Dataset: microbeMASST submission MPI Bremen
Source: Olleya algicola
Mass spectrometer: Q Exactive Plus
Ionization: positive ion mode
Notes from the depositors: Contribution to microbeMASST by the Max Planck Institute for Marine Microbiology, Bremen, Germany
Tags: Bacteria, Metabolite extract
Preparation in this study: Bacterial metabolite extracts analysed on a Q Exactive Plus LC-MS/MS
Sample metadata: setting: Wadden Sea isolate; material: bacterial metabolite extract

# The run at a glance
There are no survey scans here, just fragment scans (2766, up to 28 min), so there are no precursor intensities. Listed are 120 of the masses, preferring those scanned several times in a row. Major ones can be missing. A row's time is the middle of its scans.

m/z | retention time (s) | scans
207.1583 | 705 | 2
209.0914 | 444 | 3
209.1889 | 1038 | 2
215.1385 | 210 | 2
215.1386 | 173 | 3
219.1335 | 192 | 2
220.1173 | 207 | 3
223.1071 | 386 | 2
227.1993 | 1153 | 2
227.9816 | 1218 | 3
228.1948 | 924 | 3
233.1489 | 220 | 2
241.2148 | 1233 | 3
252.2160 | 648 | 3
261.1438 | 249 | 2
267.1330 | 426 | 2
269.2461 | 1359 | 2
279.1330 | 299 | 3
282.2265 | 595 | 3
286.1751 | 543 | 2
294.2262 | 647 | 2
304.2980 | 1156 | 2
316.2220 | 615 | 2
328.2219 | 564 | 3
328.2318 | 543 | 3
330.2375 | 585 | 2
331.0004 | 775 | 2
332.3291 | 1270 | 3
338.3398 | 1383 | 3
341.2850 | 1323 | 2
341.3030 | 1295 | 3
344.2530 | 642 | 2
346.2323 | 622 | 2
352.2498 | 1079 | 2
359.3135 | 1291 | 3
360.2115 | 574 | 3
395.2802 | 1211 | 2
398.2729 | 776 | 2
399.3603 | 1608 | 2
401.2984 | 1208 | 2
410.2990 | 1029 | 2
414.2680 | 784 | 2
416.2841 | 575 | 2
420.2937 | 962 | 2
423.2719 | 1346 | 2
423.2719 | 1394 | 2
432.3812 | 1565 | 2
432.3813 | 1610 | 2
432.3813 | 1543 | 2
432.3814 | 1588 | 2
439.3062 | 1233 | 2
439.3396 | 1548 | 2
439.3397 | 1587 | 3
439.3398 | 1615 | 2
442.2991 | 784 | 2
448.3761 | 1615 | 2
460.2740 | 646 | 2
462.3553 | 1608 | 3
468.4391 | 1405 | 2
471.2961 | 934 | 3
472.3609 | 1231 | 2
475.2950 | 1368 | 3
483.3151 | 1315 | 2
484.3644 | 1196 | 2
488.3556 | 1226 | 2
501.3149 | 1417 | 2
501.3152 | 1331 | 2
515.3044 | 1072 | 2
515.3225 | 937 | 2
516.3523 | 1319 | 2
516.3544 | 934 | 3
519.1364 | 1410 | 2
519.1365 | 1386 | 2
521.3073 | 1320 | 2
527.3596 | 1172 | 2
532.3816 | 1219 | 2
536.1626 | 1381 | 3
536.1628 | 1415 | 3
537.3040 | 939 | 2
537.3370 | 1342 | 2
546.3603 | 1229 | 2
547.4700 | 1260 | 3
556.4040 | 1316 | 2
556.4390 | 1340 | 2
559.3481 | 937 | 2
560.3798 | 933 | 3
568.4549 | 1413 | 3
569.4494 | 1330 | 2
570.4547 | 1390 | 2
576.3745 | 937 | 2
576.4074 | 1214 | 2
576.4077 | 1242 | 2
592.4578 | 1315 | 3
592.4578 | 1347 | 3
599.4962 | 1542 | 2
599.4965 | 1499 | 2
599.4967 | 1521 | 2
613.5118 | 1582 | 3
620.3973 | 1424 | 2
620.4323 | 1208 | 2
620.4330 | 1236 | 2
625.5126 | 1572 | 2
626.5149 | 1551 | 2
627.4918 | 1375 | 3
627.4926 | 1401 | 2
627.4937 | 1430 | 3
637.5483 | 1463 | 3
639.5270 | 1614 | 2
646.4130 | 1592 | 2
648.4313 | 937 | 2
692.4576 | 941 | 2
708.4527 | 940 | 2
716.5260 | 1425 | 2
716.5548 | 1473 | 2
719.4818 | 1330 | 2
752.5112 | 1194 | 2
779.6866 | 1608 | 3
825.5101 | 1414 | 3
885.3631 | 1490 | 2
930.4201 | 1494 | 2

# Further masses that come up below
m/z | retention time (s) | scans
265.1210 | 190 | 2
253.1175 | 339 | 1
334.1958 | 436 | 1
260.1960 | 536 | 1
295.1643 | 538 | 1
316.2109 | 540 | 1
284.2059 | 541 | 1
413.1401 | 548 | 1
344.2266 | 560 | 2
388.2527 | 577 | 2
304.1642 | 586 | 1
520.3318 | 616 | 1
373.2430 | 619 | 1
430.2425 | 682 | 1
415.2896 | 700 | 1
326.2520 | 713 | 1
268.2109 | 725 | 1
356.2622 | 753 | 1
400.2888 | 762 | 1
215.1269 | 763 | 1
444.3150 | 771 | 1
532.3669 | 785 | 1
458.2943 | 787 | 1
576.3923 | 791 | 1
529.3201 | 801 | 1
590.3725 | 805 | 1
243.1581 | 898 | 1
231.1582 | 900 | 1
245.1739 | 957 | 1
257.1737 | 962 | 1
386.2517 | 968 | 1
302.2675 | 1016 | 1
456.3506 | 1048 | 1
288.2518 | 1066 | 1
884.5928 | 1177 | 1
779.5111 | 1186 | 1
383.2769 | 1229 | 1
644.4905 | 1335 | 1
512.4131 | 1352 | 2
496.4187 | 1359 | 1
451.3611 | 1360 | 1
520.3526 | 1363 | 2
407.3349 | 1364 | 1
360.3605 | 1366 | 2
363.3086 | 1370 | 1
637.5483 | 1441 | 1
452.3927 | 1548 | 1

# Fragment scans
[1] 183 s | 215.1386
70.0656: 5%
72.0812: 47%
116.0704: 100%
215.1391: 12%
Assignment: Likely Valylproline, CC(C)C(N)C(=O)N1CCCC1C(=O)O or a close isomer (C10H18N2O3, [M+H]+). Estimated probability 0.77.
Fragment ions:
  215.1391 C10H19N2O3+ precursor
  116.0704 C5H10NO2+ (loss of C5H9NO)
  72.0812 C4H10N+
  70.0656 C4H8N+

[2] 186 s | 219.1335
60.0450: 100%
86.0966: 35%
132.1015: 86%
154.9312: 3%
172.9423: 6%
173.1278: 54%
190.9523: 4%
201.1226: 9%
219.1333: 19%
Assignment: [M+H]+ of Serylleucine (C9H18N2O4); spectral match. CC(C)CC(NC(=O)C(N)CO)C(=O)O Stereochemistry is not determined.
Fragment ions:
  219.1333 C9H19N2O4+ precursor
  201.1226 C9H17N2O3+ (loss of H2O)
  173.1278 C8H17N2O2+ (loss of CH2O2)
  132.1015 C6H14NO2+ (loss of C3H5NO2)
  86.0966 C5H12N+
  60.0450 C2H6NO+

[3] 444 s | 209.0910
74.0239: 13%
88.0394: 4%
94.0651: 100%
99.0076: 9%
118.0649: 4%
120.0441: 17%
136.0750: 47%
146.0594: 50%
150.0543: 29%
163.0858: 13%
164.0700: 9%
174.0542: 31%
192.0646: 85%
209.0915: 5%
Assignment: Kynurenine, C10H12N2O3, [M+H]+, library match (level 2). SMILES Nc1ccccc1C(=O)CC(N)C(=O)O.
Fragment ions:
  209.0915 C10H13N2O3+ precursor
  192.0646 C10H10NO3+ (loss of NH3)
  174.0542 C10H8NO2+ (loss of H2O + NH3)
  164.0700 C9H10NO2+ (loss of CH3NO)
  163.0858 C9H11N2O+ (loss of CH2O2)
  150.0543 C8H8NO2+ (loss of C2H5NO)
  146.0594 C9H8NO+ (loss of CH5NO2)
  136.0750 C8H10NO+ (loss of C2H3NO2)
  120.0441 C7H6NO+ (loss of C3H7NO2)
  118.0649 C8H8N+ (loss of C2H5NO3)
  99.0076 C4H3O3+
  94.0651 C6H8N+
  88.0394 C3H6NO2+
  74.0239 C2H4NO2+

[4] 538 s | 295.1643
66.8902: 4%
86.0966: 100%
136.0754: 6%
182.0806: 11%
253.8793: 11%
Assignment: Tentatively H-Leu-Tyr-OH, CC(C)CC(N)C(=O)NC(Cc1ccc(O)cc1)C(=O)O or a related isomer (C15H22N2O4, [M+H]+). Estimated probability 0.64.
Fragment ions:
  182.0806 C9H12NO3+
  136.0754 C8H10NO+
  86.0966 C5H12N+

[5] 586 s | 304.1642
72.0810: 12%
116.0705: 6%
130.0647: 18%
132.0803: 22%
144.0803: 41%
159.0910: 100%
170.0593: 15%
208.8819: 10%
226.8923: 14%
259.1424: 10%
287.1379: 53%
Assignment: Likely tryptophylvaline, CC(C)C(NC(=O)C(N)Cc1c[nH]c2ccccc12)C(=O)O or a close isomer (C16H21N3O3, [M+H]+). Estimated probability 0.74.
Fragment ions:
  287.1379 C16H19N2O3+ (loss of NH3)
  259.1424 C15H19N2O2+ (loss of CH3NO)
  170.0593 C11H8NO+
  159.0910 C10H11N2+
  144.0803 C10H10N+
  132.0803 C9H10N+
  130.0647 C9H8N+
  116.0705 C5H10NO2+
  72.0810 C4H10N+

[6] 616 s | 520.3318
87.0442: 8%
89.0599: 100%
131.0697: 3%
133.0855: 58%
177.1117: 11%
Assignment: undecaethylene glycol, C22H46O12, [M+NH4]+, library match (level 2). SMILES C(COCCOCCOCCO)OCCOCCOCCOCCOCCOCCOCCO No standard was run, so an isomer is possible.
Fragment ions:
  177.1117 C8H17O4+
  133.0855 C6H13O3+
  131.0697 C6H11O3+
  89.0599 C4H9O2+
  87.0442 C4H7O2+

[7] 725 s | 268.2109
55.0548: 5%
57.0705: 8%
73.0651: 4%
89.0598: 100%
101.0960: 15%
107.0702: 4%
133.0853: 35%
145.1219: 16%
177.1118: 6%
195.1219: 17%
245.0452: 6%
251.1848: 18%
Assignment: Tetraethyleneglycol monobutyl ether, CCCCOCCOCCOCCOCCO; C12H26O5, [M+NH4]+. No standard was run. Estimated probability 0.91.
Fragment ions:
  251.1848 C12H27O5+ (loss of NH3)
  195.1219 C8H19O5+ (loss of C4H11N)
  145.1219 C8H17O2+
  133.0853 C6H13O3+
  101.0960 C6H13O+
  89.0598 C4H9O2+
  57.0705 C4H9+
  55.0548 C4H7+
Possible structures for C12H26O5 [M+NH4]+ (probability):
  Tetraethyleneglycol monobutyl ether, CCCCOCCOCCOCCOCCO 0.91
  none of these 0.09

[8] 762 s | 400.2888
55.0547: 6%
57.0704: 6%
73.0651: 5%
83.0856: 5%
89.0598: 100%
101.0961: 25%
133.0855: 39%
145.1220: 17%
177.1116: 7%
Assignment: Likely CCCCOCCOCCOCCOCCOCCOCCOCCO (C18H38O8, [M+NH4]+). Estimated probability 0.72.
Fragment ions:
  177.1116 C8H17O4+
  145.1220 C8H17O2+
  133.0855 C6H13O3+
  101.0961 C6H13O+
  89.0598 C4H9O2+
  83.0856 C6H11+
  73.0651 C4H9O+
  57.0704 C4H9+
  55.0547 C4H7+
Possible structures for C18H38O8 [M+NH4]+ (probability):
  CCCCOCCOCCOCCOCCOCCOCCOCCO 0.72
  none of these 0.28

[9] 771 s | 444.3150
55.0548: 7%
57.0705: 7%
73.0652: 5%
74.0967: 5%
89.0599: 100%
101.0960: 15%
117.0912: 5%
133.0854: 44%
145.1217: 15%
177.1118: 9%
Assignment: Tentatively CCCCOCCOCCOCCOCCOCCOCCOCCOCCO (C20H42O9, [M+NH4]+). Estimated probability 0.64. Likely class: Organooxygen compounds.
Fragment ions:
  177.1118 C8H17O4+
  145.1217 C8H17O2+
  133.0854 C6H13O3+
  117.0912 C6H13O2+
  101.0960 C6H13O+
  89.0599 C4H9O2+
  73.0652 C4H9O+
  57.0705 C4H9+
  55.0548 C4H7+
Possible structures for C20H42O9 [M+NH4]+ (probability):
  CCCCOCCOCCOCCOCCOCCOCCOCCOCCO 0.64
  none of these 0.36

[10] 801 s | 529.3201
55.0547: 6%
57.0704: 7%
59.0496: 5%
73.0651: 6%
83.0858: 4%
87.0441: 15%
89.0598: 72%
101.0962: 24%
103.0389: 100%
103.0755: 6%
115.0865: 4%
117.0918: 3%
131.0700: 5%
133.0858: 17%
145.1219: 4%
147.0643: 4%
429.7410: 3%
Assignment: Tentatively CCCCOCCOCCOCCOCCOCCOCCOCCOCCOCCOCC(=O)O (C24H48O12, [M+H]+). Estimated probability 0.53.
Fragment ions:
  145.1219 C8H17O2+
  133.0858 C6H13O3+
  131.0700 C6H11O3+
  103.0755 C5H11O2+
  103.0389 C4H7O3+
  101.0962 C6H13O+
  89.0598 C4H9O2+
  87.0441 C4H7O2+
  73.0651 C4H9O+
  59.0496 C3H7O+
  57.0704 C4H9+
  55.0547 C4H7+
Possible structures for C24H48O12 [M+H]+ (probability):
  CCCCOCCOCCOCCOCCOCCOCCOCCOCCOCCOCC(=O)O 0.53
  none of these 0.47

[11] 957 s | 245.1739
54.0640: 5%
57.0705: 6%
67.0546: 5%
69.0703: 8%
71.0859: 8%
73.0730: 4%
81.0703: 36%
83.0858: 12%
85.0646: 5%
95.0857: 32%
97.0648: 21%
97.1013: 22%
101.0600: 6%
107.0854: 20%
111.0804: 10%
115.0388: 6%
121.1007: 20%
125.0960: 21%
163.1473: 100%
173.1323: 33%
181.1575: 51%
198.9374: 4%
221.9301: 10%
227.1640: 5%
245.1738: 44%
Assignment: Tentative: Brassylic acid (C13H24O4, [M+H]+), O=C(O)CCCCCCCCCCCC(=O)O, or a close isomer. In shorthand, FA 13:1;O2. Chain, branch and double-bond positions are not determined.
Fragment ions:
  245.1738 C13H25O4+ precursor
  227.1640 C13H23O3+ (loss of H2O)
  181.1575 C12H21O+ (loss of CH2O2 + H2O)
  173.1323 C13H17+
  163.1473 C12H19+
  125.0960 C8H13O+
  121.1007 C9H13+
  111.0804 C7H11O+
  107.0854 C8H11+
  101.0600 C5H9O2+
  97.1013 C7H13+
  97.0648 C6H9O+
  95.0857 C7H11+
  85.0646 C5H9O+
  83.0858 C6H11+
  81.0703 C6H9+
  71.0859 C5H11+
  69.0703 C5H9+
  67.0546 C5H7+
  57.0705 C4H9+

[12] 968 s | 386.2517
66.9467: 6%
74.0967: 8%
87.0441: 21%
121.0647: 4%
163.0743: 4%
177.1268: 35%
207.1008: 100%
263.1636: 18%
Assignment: Likely Cc1cc(CCC(=O)OCCOCCOCCO)cc(C(C)(C)C)c1O (C20H32O6, [M+NH4]+). Estimated probability 0.79. Likely class: Benzene and substituted derivatives.
Fragment ions:
  207.1008 C12H15O3+
  177.1268 C12H17O+
  163.0743 C10H11O2+
  121.0647 C8H9O+
  87.0441 C4H7O2+
Possible structures for C20H32O6 [M+NH4]+ (probability):
  Cc1cc(CCC(=O)OCCOCCOCCO)cc(C(C)(C)C)c1O 0.79
  none of these 0.21

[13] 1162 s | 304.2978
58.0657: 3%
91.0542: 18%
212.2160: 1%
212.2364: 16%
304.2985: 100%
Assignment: Likely Benzododecinium, CCCCCCCCCCCC[N+](C)(C)Cc1ccccc1 or a close isomer (C21H38N, [M]+). Estimated probability 0.84. Likely class: Benzene and substituted derivatives.
Fragment ions:
  304.2985 C21H38N+ precursor
  212.2364 C14H30N+ (loss of C7H8)
  91.0542 C7H7+
  58.0657 C3H8N+

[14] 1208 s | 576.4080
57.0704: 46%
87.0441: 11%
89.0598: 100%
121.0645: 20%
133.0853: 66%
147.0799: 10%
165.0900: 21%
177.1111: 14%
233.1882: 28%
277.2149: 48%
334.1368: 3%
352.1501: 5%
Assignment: Tentatively Anapoe-X-114, CC(C)(C)CC(C)(C)c1ccc(OCCOCCOCCOCCOCCOCCOCCOCCO)cc1 (C30H54O9, [M+NH4]+). Estimated probability 0.52.
Fragment ions:
  277.2149 C18H29O2+
  177.1111 C8H17O4+
  165.0900 C10H13O2+
  147.0799 C10H11O+
  133.0853 C6H13O3+
  121.0645 C8H9O+
  89.0598 C4H9O2+
  87.0441 C4H7O2+
  57.0704 C4H9+
Possible structures for C30H54O9 [M+NH4]+ (probability):
  Anapoe-X-114, CC(C)(C)CC(C)(C)c1ccc(OCCOCCOCCOCCOCCOCCOCCOCCO)cc1 0.52
  CCCCCCCCc1ccc(OCCOCCOCCOCCOCCOCCOCCOCCO)cc1 0.11
  none of these 0.37

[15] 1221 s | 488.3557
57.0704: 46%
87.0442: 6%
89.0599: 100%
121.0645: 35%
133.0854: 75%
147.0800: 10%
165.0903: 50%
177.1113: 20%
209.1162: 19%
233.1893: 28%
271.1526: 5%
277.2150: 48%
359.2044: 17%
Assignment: Likely CC(C)(C)CC(C)(C)c1ccc(OCCOCCOCCOCCOCCOCCO)cc1 (C26H46O7, [M+NH4]+). Estimated probability 0.77. Likely class: Benzene and substituted derivatives.
Fragment ions:
  359.2044 C18H31O7+
  271.1526 C14H23O5+
  233.1893 C16H25O+
  209.1162 C12H17O3+
  165.0903 C10H13O2+
  147.0800 C10H11O+
  121.0645 C8H9O+
  87.0442 C4H7O2+
  57.0704 C4H9+
Possible structures for C26H46O7 [M+NH4]+ (probability):
  CC(C)(C)CC(C)(C)c1ccc(OCCOCCOCCOCCOCCOCCO)cc1 0.77
  none of these 0.23

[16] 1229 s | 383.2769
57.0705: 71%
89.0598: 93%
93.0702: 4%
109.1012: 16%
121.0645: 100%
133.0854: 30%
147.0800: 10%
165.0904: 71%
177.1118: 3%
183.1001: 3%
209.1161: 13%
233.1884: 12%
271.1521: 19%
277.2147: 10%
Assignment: Likely Triton X-45(n=4), CC(C)(C)CC(C)(C)c1ccc(OCCOCCOCCOCCO)cc1 (C22H38O5, [M+H]+). Estimated probability 0.76.
Fragment ions:
  277.2147 C18H29O2+
  271.1521 C14H23O5+
  233.1884 C16H25O+
  209.1161 C12H17O3+
  165.0904 C10H13O2+
  147.0800 C10H11O+
  121.0645 C8H9O+
  109.1012 C8H13+
  93.0702 C7H9+
  57.0705 C4H9+
Possible structures for C22H38O5 [M+H]+ (probability):
  Triton X-45(n=4), CC(C)(C)CC(C)(C)c1ccc(OCCOCCOCCOCCO)cc1 0.76
  none of these 0.24

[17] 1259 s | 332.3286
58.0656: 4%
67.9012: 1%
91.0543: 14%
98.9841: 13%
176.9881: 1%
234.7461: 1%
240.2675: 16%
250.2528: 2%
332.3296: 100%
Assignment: Benzyl-dimethyl-tetradecylammonium, CCCCCCCCCCCCCC[N+](C)(C)Cc1ccccc1 or a close isomer (C23H42N, [M]+). Estimated probability 0.97. Likely class: Benzene and substituted derivatives.
Fragment ions:
  332.3296 C23H42N+ precursor
  250.2528 C17H32N+ (loss of C6H10)
  240.2675 C16H34N+ (loss of C7H8)
  91.0543 C7H7+
  58.0656 C3H8N+

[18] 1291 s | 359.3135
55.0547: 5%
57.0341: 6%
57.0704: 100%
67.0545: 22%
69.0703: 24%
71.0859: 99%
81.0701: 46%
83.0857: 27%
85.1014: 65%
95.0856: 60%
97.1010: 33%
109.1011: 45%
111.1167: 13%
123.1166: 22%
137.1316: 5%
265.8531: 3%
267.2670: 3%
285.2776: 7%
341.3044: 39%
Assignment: Lipid MG 18:0 (C21H42O4, [M+H]+), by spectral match.
Fragment ions:
  341.3044 C21H41O3+ (loss of H2O)
  137.1316 C10H17+
  123.1166 C9H15+
  111.1167 C8H15+
  109.1011 C8H13+
  97.1010 C7H13+
  95.0856 C7H11+
  85.1014 C6H13+
  83.0857 C6H11+
  81.0701 C6H9+
  71.0859 C5H11+
  69.0703 C5H9+
  67.0545 C5H7+
  57.0704 C4H9+
  57.0341 C3H5O+
  55.0547 C4H7+

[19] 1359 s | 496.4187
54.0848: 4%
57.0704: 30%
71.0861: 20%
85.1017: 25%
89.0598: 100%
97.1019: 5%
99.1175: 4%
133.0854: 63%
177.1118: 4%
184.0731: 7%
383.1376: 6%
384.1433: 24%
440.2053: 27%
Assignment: Tentatively 3,6,9,12,15,18-Hexaoxadotriacontan-1-ol, CCCCCCCCCCCCCCOCCOCCOCCOCCOCCOCCO or a related isomer (C26H54O7, [M+NH4]+). Estimated probability 0.52. Likely class: Organooxygen compounds.
Fragment ions:
  99.1175 C7H15+
  97.1019 C7H13+
  85.1017 C6H13+
  71.0861 C5H11+
  57.0704 C4H9+
Possible structures for C26H54O7 [M+NH4]+ (probability):
  3,6,9,12,15,18-Hexaoxadotriacontan-1-ol, CCCCCCCCCCCCCCOCCOCCOCCOCCOCCOCCO 0.34
  none of these 0.66

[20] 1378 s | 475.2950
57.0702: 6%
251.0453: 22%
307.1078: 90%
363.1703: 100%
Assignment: Tentatively bis(2,4-ditert-butylphenyl) hydrogen phosphate, CC(C)(C)c1ccc(OP(=O)(O)Oc2ccc(C(C)(C)C)cc2C(C)(C)C)c(C(C)(C)C)c1 (C28H43O4P, [M+H]+). Estimated probability 0.59.
Fragment ions:
  363.1703 C20H28O4P+
  307.1078 C16H20O4P+
  251.0453 C12H12O4P+
  57.0702 C4H9+
Possible structures for C28H43O4P [M+H]+ (probability):
  bis(2,4-ditert-butylphenyl) hydrogen phosphate, CC(C)(C)c1ccc(OP(=O)(O)Oc2ccc(C(C)(C)C)cc2C(C)(C)C)c(C(C)(C)C)c1 0.59
  none of these 0.41

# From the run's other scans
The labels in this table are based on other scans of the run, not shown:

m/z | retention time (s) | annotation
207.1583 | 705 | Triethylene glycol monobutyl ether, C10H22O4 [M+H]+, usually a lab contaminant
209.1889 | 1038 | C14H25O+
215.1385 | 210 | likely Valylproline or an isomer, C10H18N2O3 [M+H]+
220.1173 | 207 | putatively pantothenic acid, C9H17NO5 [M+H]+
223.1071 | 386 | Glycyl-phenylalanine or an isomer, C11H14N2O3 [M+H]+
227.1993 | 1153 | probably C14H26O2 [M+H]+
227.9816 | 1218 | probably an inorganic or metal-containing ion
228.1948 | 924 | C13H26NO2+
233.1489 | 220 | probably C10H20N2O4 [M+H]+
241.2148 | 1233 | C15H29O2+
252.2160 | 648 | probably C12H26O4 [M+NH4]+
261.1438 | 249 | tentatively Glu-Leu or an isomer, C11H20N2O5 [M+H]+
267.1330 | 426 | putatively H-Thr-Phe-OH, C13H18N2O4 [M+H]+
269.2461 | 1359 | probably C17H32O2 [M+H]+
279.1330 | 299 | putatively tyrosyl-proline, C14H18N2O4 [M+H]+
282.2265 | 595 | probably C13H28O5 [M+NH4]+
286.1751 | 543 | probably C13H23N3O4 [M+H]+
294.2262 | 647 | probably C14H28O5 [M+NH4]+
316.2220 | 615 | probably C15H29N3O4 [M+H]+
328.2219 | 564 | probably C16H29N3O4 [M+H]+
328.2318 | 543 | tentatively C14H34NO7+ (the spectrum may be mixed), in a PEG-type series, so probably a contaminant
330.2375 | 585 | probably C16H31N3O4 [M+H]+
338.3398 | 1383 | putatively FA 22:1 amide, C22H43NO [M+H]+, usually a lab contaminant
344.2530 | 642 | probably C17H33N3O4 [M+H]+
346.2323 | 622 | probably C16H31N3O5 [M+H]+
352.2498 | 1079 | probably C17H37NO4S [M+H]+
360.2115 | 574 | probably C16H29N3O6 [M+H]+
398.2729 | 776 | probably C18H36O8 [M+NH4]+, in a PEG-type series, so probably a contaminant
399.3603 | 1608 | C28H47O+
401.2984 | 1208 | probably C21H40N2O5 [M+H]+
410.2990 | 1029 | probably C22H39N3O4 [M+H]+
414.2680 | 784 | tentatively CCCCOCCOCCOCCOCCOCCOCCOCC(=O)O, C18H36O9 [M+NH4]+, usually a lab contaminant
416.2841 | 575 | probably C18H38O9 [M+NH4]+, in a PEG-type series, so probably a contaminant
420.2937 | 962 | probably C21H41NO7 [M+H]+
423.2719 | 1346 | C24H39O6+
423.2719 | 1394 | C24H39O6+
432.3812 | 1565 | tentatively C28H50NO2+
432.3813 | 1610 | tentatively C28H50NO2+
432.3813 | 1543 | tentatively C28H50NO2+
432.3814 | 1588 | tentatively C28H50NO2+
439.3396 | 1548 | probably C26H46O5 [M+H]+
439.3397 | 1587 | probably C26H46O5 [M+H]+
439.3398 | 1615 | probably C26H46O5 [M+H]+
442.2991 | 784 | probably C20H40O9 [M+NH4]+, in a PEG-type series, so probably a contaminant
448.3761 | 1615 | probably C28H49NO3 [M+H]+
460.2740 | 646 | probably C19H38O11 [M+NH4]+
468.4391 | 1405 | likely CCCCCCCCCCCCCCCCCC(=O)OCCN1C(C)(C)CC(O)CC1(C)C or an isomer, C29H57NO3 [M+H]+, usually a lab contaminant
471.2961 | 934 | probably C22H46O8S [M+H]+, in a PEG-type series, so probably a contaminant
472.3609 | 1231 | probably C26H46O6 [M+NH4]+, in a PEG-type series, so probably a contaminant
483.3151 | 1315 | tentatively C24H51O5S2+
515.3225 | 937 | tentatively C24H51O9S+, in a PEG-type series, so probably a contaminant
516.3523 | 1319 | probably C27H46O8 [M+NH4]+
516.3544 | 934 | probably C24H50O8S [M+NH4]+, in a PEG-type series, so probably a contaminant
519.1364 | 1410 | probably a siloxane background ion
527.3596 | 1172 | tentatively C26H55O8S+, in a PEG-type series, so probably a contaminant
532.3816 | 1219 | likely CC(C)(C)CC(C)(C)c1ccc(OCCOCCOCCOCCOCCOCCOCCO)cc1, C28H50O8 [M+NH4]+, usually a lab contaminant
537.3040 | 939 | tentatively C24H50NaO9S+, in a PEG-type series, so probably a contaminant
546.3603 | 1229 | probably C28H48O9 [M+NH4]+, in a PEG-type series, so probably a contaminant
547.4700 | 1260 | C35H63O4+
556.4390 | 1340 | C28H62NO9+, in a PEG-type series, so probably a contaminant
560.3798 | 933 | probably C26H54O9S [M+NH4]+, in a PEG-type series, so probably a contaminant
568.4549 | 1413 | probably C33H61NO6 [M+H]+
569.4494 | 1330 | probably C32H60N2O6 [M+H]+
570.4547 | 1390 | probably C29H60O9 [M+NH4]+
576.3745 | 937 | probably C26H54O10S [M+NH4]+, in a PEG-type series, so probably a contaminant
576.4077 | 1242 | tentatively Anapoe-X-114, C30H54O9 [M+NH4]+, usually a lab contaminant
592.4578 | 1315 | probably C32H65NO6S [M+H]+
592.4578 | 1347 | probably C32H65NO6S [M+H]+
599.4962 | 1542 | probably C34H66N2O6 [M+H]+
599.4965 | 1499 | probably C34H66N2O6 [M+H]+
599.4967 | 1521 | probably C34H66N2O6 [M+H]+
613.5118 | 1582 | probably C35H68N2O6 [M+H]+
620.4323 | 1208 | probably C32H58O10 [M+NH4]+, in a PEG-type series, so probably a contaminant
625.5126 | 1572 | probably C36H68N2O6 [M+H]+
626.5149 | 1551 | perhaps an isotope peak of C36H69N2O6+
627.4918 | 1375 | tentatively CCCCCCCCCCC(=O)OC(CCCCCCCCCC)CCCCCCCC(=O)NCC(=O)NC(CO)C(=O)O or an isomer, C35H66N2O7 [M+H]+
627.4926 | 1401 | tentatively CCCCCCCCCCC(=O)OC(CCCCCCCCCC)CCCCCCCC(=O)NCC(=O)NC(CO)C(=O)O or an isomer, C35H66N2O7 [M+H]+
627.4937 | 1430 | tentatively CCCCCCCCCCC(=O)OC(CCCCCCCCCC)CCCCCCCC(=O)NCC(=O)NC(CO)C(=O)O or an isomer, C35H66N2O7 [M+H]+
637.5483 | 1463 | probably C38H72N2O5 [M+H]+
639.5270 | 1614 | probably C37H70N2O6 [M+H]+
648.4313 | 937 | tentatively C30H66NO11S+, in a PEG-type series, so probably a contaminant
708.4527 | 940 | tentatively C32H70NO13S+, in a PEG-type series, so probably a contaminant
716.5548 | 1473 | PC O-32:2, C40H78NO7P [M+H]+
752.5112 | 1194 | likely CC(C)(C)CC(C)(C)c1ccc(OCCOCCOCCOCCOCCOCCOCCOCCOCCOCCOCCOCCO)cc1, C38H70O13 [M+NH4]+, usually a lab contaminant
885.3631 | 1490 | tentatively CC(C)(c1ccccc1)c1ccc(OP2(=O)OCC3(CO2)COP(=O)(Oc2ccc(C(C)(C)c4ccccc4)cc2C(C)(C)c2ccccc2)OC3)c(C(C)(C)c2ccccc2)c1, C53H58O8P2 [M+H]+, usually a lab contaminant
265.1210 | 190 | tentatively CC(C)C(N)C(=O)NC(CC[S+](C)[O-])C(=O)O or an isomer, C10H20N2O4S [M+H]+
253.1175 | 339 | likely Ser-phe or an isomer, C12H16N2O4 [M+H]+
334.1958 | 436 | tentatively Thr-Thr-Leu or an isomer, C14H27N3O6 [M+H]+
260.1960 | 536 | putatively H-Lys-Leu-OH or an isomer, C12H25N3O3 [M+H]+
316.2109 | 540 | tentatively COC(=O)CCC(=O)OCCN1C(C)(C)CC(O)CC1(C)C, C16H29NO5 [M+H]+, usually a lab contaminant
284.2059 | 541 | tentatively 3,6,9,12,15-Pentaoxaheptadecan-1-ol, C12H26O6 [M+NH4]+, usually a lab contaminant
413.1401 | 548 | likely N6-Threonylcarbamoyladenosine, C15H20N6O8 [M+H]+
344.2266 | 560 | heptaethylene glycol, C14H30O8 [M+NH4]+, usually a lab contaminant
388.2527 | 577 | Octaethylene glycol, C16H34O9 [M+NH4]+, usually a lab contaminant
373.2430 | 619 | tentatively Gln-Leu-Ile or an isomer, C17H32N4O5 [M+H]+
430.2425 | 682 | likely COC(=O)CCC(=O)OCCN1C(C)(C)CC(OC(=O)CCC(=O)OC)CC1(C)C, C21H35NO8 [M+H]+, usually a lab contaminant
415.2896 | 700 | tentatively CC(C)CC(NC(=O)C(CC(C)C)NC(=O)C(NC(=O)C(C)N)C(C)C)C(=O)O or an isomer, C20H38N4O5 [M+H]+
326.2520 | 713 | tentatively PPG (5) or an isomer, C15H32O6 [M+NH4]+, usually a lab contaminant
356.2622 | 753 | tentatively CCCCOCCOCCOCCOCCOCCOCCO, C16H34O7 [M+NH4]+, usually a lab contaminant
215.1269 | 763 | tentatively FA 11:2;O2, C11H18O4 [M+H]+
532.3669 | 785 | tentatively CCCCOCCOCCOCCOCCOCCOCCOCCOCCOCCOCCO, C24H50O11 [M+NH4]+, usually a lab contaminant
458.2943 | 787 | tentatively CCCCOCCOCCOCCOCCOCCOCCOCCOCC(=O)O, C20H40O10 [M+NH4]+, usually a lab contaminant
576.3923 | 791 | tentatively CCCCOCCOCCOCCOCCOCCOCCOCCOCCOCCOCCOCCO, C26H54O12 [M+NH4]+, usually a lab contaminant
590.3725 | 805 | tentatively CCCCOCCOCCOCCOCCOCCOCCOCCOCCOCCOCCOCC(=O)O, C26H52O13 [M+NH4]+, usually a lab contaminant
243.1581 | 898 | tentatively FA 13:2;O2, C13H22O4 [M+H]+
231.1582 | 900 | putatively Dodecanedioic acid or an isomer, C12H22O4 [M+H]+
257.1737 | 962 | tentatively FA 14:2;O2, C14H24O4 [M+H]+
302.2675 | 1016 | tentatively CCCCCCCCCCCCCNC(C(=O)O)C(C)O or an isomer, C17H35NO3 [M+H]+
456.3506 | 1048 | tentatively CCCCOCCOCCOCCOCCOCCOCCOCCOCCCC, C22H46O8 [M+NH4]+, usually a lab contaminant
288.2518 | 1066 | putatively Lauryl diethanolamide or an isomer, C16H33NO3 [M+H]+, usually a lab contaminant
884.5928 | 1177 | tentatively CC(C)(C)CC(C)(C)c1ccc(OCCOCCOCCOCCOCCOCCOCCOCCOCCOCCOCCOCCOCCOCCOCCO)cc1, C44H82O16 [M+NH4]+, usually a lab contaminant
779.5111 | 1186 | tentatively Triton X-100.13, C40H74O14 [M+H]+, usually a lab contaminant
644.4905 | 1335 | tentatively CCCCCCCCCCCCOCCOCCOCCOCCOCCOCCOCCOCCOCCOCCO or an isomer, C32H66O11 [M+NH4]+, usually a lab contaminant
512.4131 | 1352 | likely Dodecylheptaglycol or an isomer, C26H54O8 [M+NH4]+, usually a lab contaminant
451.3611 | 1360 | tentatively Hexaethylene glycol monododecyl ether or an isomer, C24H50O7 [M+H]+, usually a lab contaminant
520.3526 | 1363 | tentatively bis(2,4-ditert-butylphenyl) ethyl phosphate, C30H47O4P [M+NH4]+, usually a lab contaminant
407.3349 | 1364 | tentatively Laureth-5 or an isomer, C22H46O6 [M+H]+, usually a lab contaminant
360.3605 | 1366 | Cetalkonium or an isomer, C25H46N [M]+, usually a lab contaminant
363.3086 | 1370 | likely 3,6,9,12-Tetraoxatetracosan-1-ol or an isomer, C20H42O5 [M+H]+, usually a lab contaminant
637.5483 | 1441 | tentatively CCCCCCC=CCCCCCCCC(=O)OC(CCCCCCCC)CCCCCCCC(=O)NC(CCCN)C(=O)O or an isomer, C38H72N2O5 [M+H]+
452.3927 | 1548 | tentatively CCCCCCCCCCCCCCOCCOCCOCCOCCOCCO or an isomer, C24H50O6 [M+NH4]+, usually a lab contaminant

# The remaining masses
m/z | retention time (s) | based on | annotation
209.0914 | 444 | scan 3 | putatively Kynurenine, C10H12N2O3 [M+H]+
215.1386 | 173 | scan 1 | likely Valylproline or an isomer, C10H18N2O3 [M+H]+
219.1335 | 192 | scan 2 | putatively Serylleucine or an isomer, C9H18N2O4 [M+H]+
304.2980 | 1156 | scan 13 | likely Benzododecinium or an isomer, C21H38N [M]+, usually a lab contaminant
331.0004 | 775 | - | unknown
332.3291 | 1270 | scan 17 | Benzyl-dimethyl-tetradecylammonium or an isomer, C23H42N [M]+, usually a lab contaminant
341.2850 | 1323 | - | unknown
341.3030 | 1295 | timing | probably [M+H-H2O]+ of the molecule that gives 359.3135 (putatively MG 18:0)
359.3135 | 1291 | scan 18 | putatively MG 18:0, C21H42O4 [M+H]+
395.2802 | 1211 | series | probably a PEG-type polymer or detergent, one of a series 44.026 Da apart in neutral mass
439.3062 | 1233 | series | probably a PEG-type polymer or detergent, one of a series 44.026 Da apart in neutral mass
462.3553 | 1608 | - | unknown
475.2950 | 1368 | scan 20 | tentatively bis(2,4-ditert-butylphenyl) hydrogen phosphate, C28H43O4P [M+H]+, usually a lab contaminant
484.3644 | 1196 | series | probably a PEG-type polymer or detergent, one of a series 44.026 Da apart in neutral mass
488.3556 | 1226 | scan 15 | likely CC(C)(C)CC(C)(C)c1ccc(OCCOCCOCCOCCOCCOCCO)cc1, C26H46O7 [M+NH4]+, usually a lab contaminant
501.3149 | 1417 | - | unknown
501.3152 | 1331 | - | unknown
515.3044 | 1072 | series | probably a PEG-type polymer or detergent, one of a series 44.026 Da apart in neutral mass
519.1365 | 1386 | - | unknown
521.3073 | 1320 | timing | probably [M+Na]+ of the molecule that gives 516.3523 (C27H46O8)
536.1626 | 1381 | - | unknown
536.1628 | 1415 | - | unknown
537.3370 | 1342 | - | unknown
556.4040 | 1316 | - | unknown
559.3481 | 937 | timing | probably [M+H]+ of the molecule that gives 576.3745 (C26H54O10S), in a PEG-type series, so probably a contaminant
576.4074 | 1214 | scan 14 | tentatively Anapoe-X-114, C30H54O9 [M+NH4]+, usually a lab contaminant
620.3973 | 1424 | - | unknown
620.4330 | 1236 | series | probably a PEG-type polymer or detergent, one of a series 44.026 Da apart in neutral mass
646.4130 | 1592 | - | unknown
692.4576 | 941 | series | probably a PEG-type polymer or detergent, one of a series 44.026 Da apart in neutral mass
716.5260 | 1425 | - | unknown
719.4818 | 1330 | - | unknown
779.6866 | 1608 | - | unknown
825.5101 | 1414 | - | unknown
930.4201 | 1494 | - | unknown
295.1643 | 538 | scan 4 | tentatively H-Leu-Tyr-OH or an isomer, C15H22N2O4 [M+H]+
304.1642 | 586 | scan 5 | likely tryptophylvaline or an isomer, C16H21N3O3 [M+H]+
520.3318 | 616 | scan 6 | putatively undecaethylene glycol, C22H46O12 [M+NH4]+, usually a lab contaminant
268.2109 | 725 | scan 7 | Tetraethyleneglycol monobutyl ether, C12H26O5 [M+NH4]+, usually a lab contaminant
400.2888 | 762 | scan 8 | likely CCCCOCCOCCOCCOCCOCCOCCOCCO, C18H38O8 [M+NH4]+, usually a lab contaminant
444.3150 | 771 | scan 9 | tentatively CCCCOCCOCCOCCOCCOCCOCCOCCOCCO, C20H42O9 [M+NH4]+, usually a lab contaminant
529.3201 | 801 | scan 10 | tentatively CCCCOCCOCCOCCOCCOCCOCCOCCOCCOCCOCC(=O)O, C24H48O12 [M+H]+, usually a lab contaminant
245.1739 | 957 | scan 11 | tentatively Brassylic acid or an isomer, C13H24O4 [M+H]+, usually a lab contaminant
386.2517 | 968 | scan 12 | likely Cc1cc(CCC(=O)OCCOCCOCCO)cc(C(C)(C)C)c1O, C20H32O6 [M+NH4]+, usually a lab contaminant
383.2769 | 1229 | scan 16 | likely Triton X-45(n=4), C22H38O5 [M+H]+, usually a lab contaminant
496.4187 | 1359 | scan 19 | tentatively 3,6,9,12,15,18-Hexaoxadotriacontan-1-ol or an isomer, C26H54O7 [M+NH4]+, usually a lab contaminant

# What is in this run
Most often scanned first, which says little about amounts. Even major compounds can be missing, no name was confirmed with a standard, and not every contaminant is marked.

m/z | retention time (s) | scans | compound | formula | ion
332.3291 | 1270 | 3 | Benzyl-dimethyl-tetradecylammonium or an isomer, usually a lab contaminant | C23H42N | [M]+
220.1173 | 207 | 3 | putatively pantothenic acid | C9H17NO5 | [M+H]+
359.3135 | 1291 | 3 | putatively MG 18:0 | C21H42O4 | [M+H]+
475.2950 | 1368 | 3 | tentatively bis(2,4-ditert-butylphenyl) hydrogen phosphate, usually a lab contaminant | C28H43O4P | [M+H]+
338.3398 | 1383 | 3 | putatively FA 22:1 amide, usually a lab contaminant | C22H43NO | [M+H]+
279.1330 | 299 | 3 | putatively tyrosyl-proline | C14H18N2O4 | [M+H]+
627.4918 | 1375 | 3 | tentatively CCCCCCCCCCC(=O)OC(CCCCCCCCCC)CCCCCCCC(=O)NCC(=O)NC(CO)C(=O)O or an isomer | C35H66N2O7 | [M+H]+
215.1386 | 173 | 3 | likely Valylproline or an isomer | C10H18N2O3 | [M+H]+
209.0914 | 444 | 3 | putatively Kynurenine | C10H12N2O3 | [M+H]+
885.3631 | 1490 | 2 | tentatively CC(C)(c1ccccc1)c1ccc(OP2(=O)OCC3(CO2)COP(=O)(Oc2ccc(C(C)(C)c4ccccc4)cc2C(C)(C)c2ccccc2)OC3)c(C(C)(C)c2ccccc2)c1, usually a lab contaminant | C53H58O8P2 | [M+H]+
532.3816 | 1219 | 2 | likely CC(C)(C)CC(C)(C)c1ccc(OCCOCCOCCOCCOCCOCCOCCO)cc1, usually a lab contaminant | C28H50O8 | [M+NH4]+
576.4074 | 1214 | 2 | tentatively Anapoe-X-114, usually a lab contaminant | C30H54O9 | [M+NH4]+
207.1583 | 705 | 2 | Triethylene glycol monobutyl ether, usually a lab contaminant | C10H22O4 | [M+H]+
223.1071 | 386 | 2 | Glycyl-phenylalanine or an isomer | C11H14N2O3 | [M+H]+
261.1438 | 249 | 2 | tentatively Glu-Leu or an isomer | C11H20N2O5 | [M+H]+
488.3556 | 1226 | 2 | likely CC(C)(C)CC(C)(C)c1ccc(OCCOCCOCCOCCOCCOCCO)cc1, usually a lab contaminant | C26H46O7 | [M+NH4]+
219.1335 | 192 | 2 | putatively Serylleucine or an isomer | C9H18N2O4 | [M+H]+
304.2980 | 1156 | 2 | likely Benzododecinium or an isomer, usually a lab contaminant | C21H38N | [M]+
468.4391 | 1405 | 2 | likely CCCCCCCCCCCCCCCCCC(=O)OCCN1C(C)(C)CC(O)CC1(C)C or an isomer, usually a lab contaminant | C29H57NO3 | [M+H]+
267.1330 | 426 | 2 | putatively H-Thr-Phe-OH | C13H18N2O4 | [M+H]+
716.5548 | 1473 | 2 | PC O-32:2 | C40H78NO7P | [M+H]+
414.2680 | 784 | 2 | tentatively CCCCOCCOCCOCCOCCOCCOCCOCC(=O)O, usually a lab contaminant | C18H36O9 | [M+NH4]+
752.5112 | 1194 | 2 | likely CC(C)(C)CC(C)(C)c1ccc(OCCOCCOCCOCCOCCOCCOCCOCCOCCOCCOCCOCCO)cc1, usually a lab contaminant | C38H70O13 | [M+NH4]+
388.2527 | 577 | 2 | Octaethylene glycol, usually a lab contaminant | C16H34O9 | [M+NH4]+
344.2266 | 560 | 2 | heptaethylene glycol, usually a lab contaminant | C14H30O8 | [M+NH4]+
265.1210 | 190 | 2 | tentatively CC(C)C(N)C(=O)NC(CC[S+](C)[O-])C(=O)O or an isomer | C10H20N2O4S | [M+H]+
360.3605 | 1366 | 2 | Cetalkonium or an isomer, usually a lab contaminant | C25H46N | [M]+
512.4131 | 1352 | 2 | likely Dodecylheptaglycol or an isomer, usually a lab contaminant | C26H54O8 | [M+NH4]+
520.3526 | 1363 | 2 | tentatively bis(2,4-ditert-butylphenyl) ethyl phosphate, usually a lab contaminant | C30H47O4P | [M+NH4]+
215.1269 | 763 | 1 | tentatively FA 11:2;O2 | C11H18O4 | [M+H]+
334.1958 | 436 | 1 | tentatively Thr-Thr-Leu or an isomer | C14H27N3O6 | [M+H]+
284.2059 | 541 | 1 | tentatively 3,6,9,12,15-Pentaoxaheptadecan-1-ol, usually a lab contaminant | C12H26O6 | [M+NH4]+
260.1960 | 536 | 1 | putatively H-Lys-Leu-OH or an isomer | C12H25N3O3 | [M+H]+
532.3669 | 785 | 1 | tentatively CCCCOCCOCCOCCOCCOCCOCCOCCOCCOCCOCCO, usually a lab contaminant | C24H50O11 | [M+NH4]+
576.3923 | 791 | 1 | tentatively CCCCOCCOCCOCCOCCOCCOCCOCCOCCOCCOCCOCCO, usually a lab contaminant | C26H54O12 | [M+NH4]+
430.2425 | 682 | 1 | likely COC(=O)CCC(=O)OCCN1C(C)(C)CC(OC(=O)CCC(=O)OC)CC1(C)C, usually a lab contaminant | C21H35NO8 | [M+H]+
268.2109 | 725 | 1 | Tetraethyleneglycol monobutyl ether, usually a lab contaminant | C12H26O5 | [M+NH4]+
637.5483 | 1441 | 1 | tentatively CCCCCCC=CCCCCCCCC(=O)OC(CCCCCCCC)CCCCCCCC(=O)NC(CCCN)C(=O)O or an isomer | C38H72N2O5 | [M+H]+
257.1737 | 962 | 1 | tentatively FA 14:2;O2 | C14H24O4 | [M+H]+
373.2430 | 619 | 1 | tentatively Gln-Leu-Ile or an isomer | C17H32N4O5 | [M+H]+
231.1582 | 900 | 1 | putatively Dodecanedioic acid or an isomer | C12H22O4 | [M+H]+
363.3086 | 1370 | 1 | likely 3,6,9,12-Tetraoxatetracosan-1-ol or an isomer, usually a lab contaminant | C20H42O5 | [M+H]+
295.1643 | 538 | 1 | tentatively H-Leu-Tyr-OH or an isomer | C15H22N2O4 | [M+H]+
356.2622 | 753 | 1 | tentatively CCCCOCCOCCOCCOCCOCCOCCO, usually a lab contaminant | C16H34O7 | [M+NH4]+
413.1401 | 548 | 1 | likely N6-Threonylcarbamoyladenosine | C15H20N6O8 | [M+H]+
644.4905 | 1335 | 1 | tentatively CCCCCCCCCCCCOCCOCCOCCOCCOCCOCCOCCOCCOCCOCCO or an isomer, usually a lab contaminant | C32H66O11 | [M+NH4]+
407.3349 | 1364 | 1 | tentatively Laureth-5 or an isomer, usually a lab contaminant | C22H46O6 | [M+H]+
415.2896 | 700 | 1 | tentatively CC(C)CC(NC(=O)C(CC(C)C)NC(=O)C(NC(=O)C(C)N)C(C)C)C(=O)O or an isomer | C20H38N4O5 | [M+H]+
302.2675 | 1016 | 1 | tentatively CCCCCCCCCCCCCNC(C(=O)O)C(C)O or an isomer | C17H35NO3 | [M+H]+
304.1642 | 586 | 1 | likely tryptophylvaline or an isomer | C16H21N3O3 | [M+H]+
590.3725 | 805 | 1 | tentatively CCCCOCCOCCOCCOCCOCCOCCOCCOCCOCCOCCOCC(=O)O, usually a lab contaminant | C26H52O13 | [M+NH4]+
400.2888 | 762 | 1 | likely CCCCOCCOCCOCCOCCOCCOCCOCCO, usually a lab contaminant | C18H38O8 | [M+NH4]+
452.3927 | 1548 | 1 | tentatively CCCCCCCCCCCCCCOCCOCCOCCOCCOCCO or an isomer, usually a lab contaminant | C24H50O6 | [M+NH4]+
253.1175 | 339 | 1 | likely Ser-phe or an isomer | C12H16N2O4 | [M+H]+
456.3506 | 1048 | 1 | tentatively CCCCOCCOCCOCCOCCOCCOCCOCCOCCCC, usually a lab contaminant | C22H46O8 | [M+NH4]+
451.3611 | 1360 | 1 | tentatively Hexaethylene glycol monododecyl ether or an isomer, usually a lab contaminant | C24H50O7 | [M+H]+
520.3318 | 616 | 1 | putatively undecaethylene glycol, usually a lab contaminant | C22H46O12 | [M+NH4]+
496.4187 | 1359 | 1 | tentatively 3,6,9,12,15,18-Hexaoxadotriacontan-1-ol or an isomer, usually a lab contaminant | C26H54O7 | [M+NH4]+
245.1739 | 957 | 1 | tentatively Brassylic acid or an isomer, usually a lab contaminant | C13H24O4 | [M+H]+
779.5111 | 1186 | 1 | tentatively Triton X-100.13, usually a lab contaminant | C40H74O14 | [M+H]+
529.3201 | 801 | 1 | tentatively CCCCOCCOCCOCCOCCOCCOCCOCCOCCOCCOCC(=O)O, usually a lab contaminant | C24H48O12 | [M+H]+
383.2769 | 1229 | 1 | likely Triton X-45(n=4), usually a lab contaminant | C22H38O5 | [M+H]+
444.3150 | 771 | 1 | tentatively CCCCOCCOCCOCCOCCOCCOCCOCCOCCO, usually a lab contaminant | C20H42O9 | [M+NH4]+
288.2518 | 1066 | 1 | putatively Lauryl diethanolamide or an isomer, usually a lab contaminant | C16H33NO3 | [M+H]+
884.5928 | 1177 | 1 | tentatively CC(C)(C)CC(C)(C)c1ccc(OCCOCCOCCOCCOCCOCCOCCOCCOCCOCCOCCOCCOCCOCCOCCO)cc1, usually a lab contaminant | C44H82O16 | [M+NH4]+
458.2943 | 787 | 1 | tentatively CCCCOCCOCCOCCOCCOCCOCCOCCOCC(=O)O, usually a lab contaminant | C20H40O10 | [M+NH4]+
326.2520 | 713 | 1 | tentatively PPG (5) or an isomer, usually a lab contaminant | C15H32O6 | [M+NH4]+
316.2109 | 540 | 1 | tentatively COC(=O)CCC(=O)OCCN1C(C)(C)CC(O)CC1(C)C, usually a lab contaminant | C16H29NO5 | [M+H]+
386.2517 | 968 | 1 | likely Cc1cc(CCC(=O)OCCOCCOCCO)cc(C(C)(C)C)c1O, usually a lab contaminant | C20H32O6 | [M+NH4]+
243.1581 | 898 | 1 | tentatively FA 13:2;O2 | C13H22O4 | [M+H]+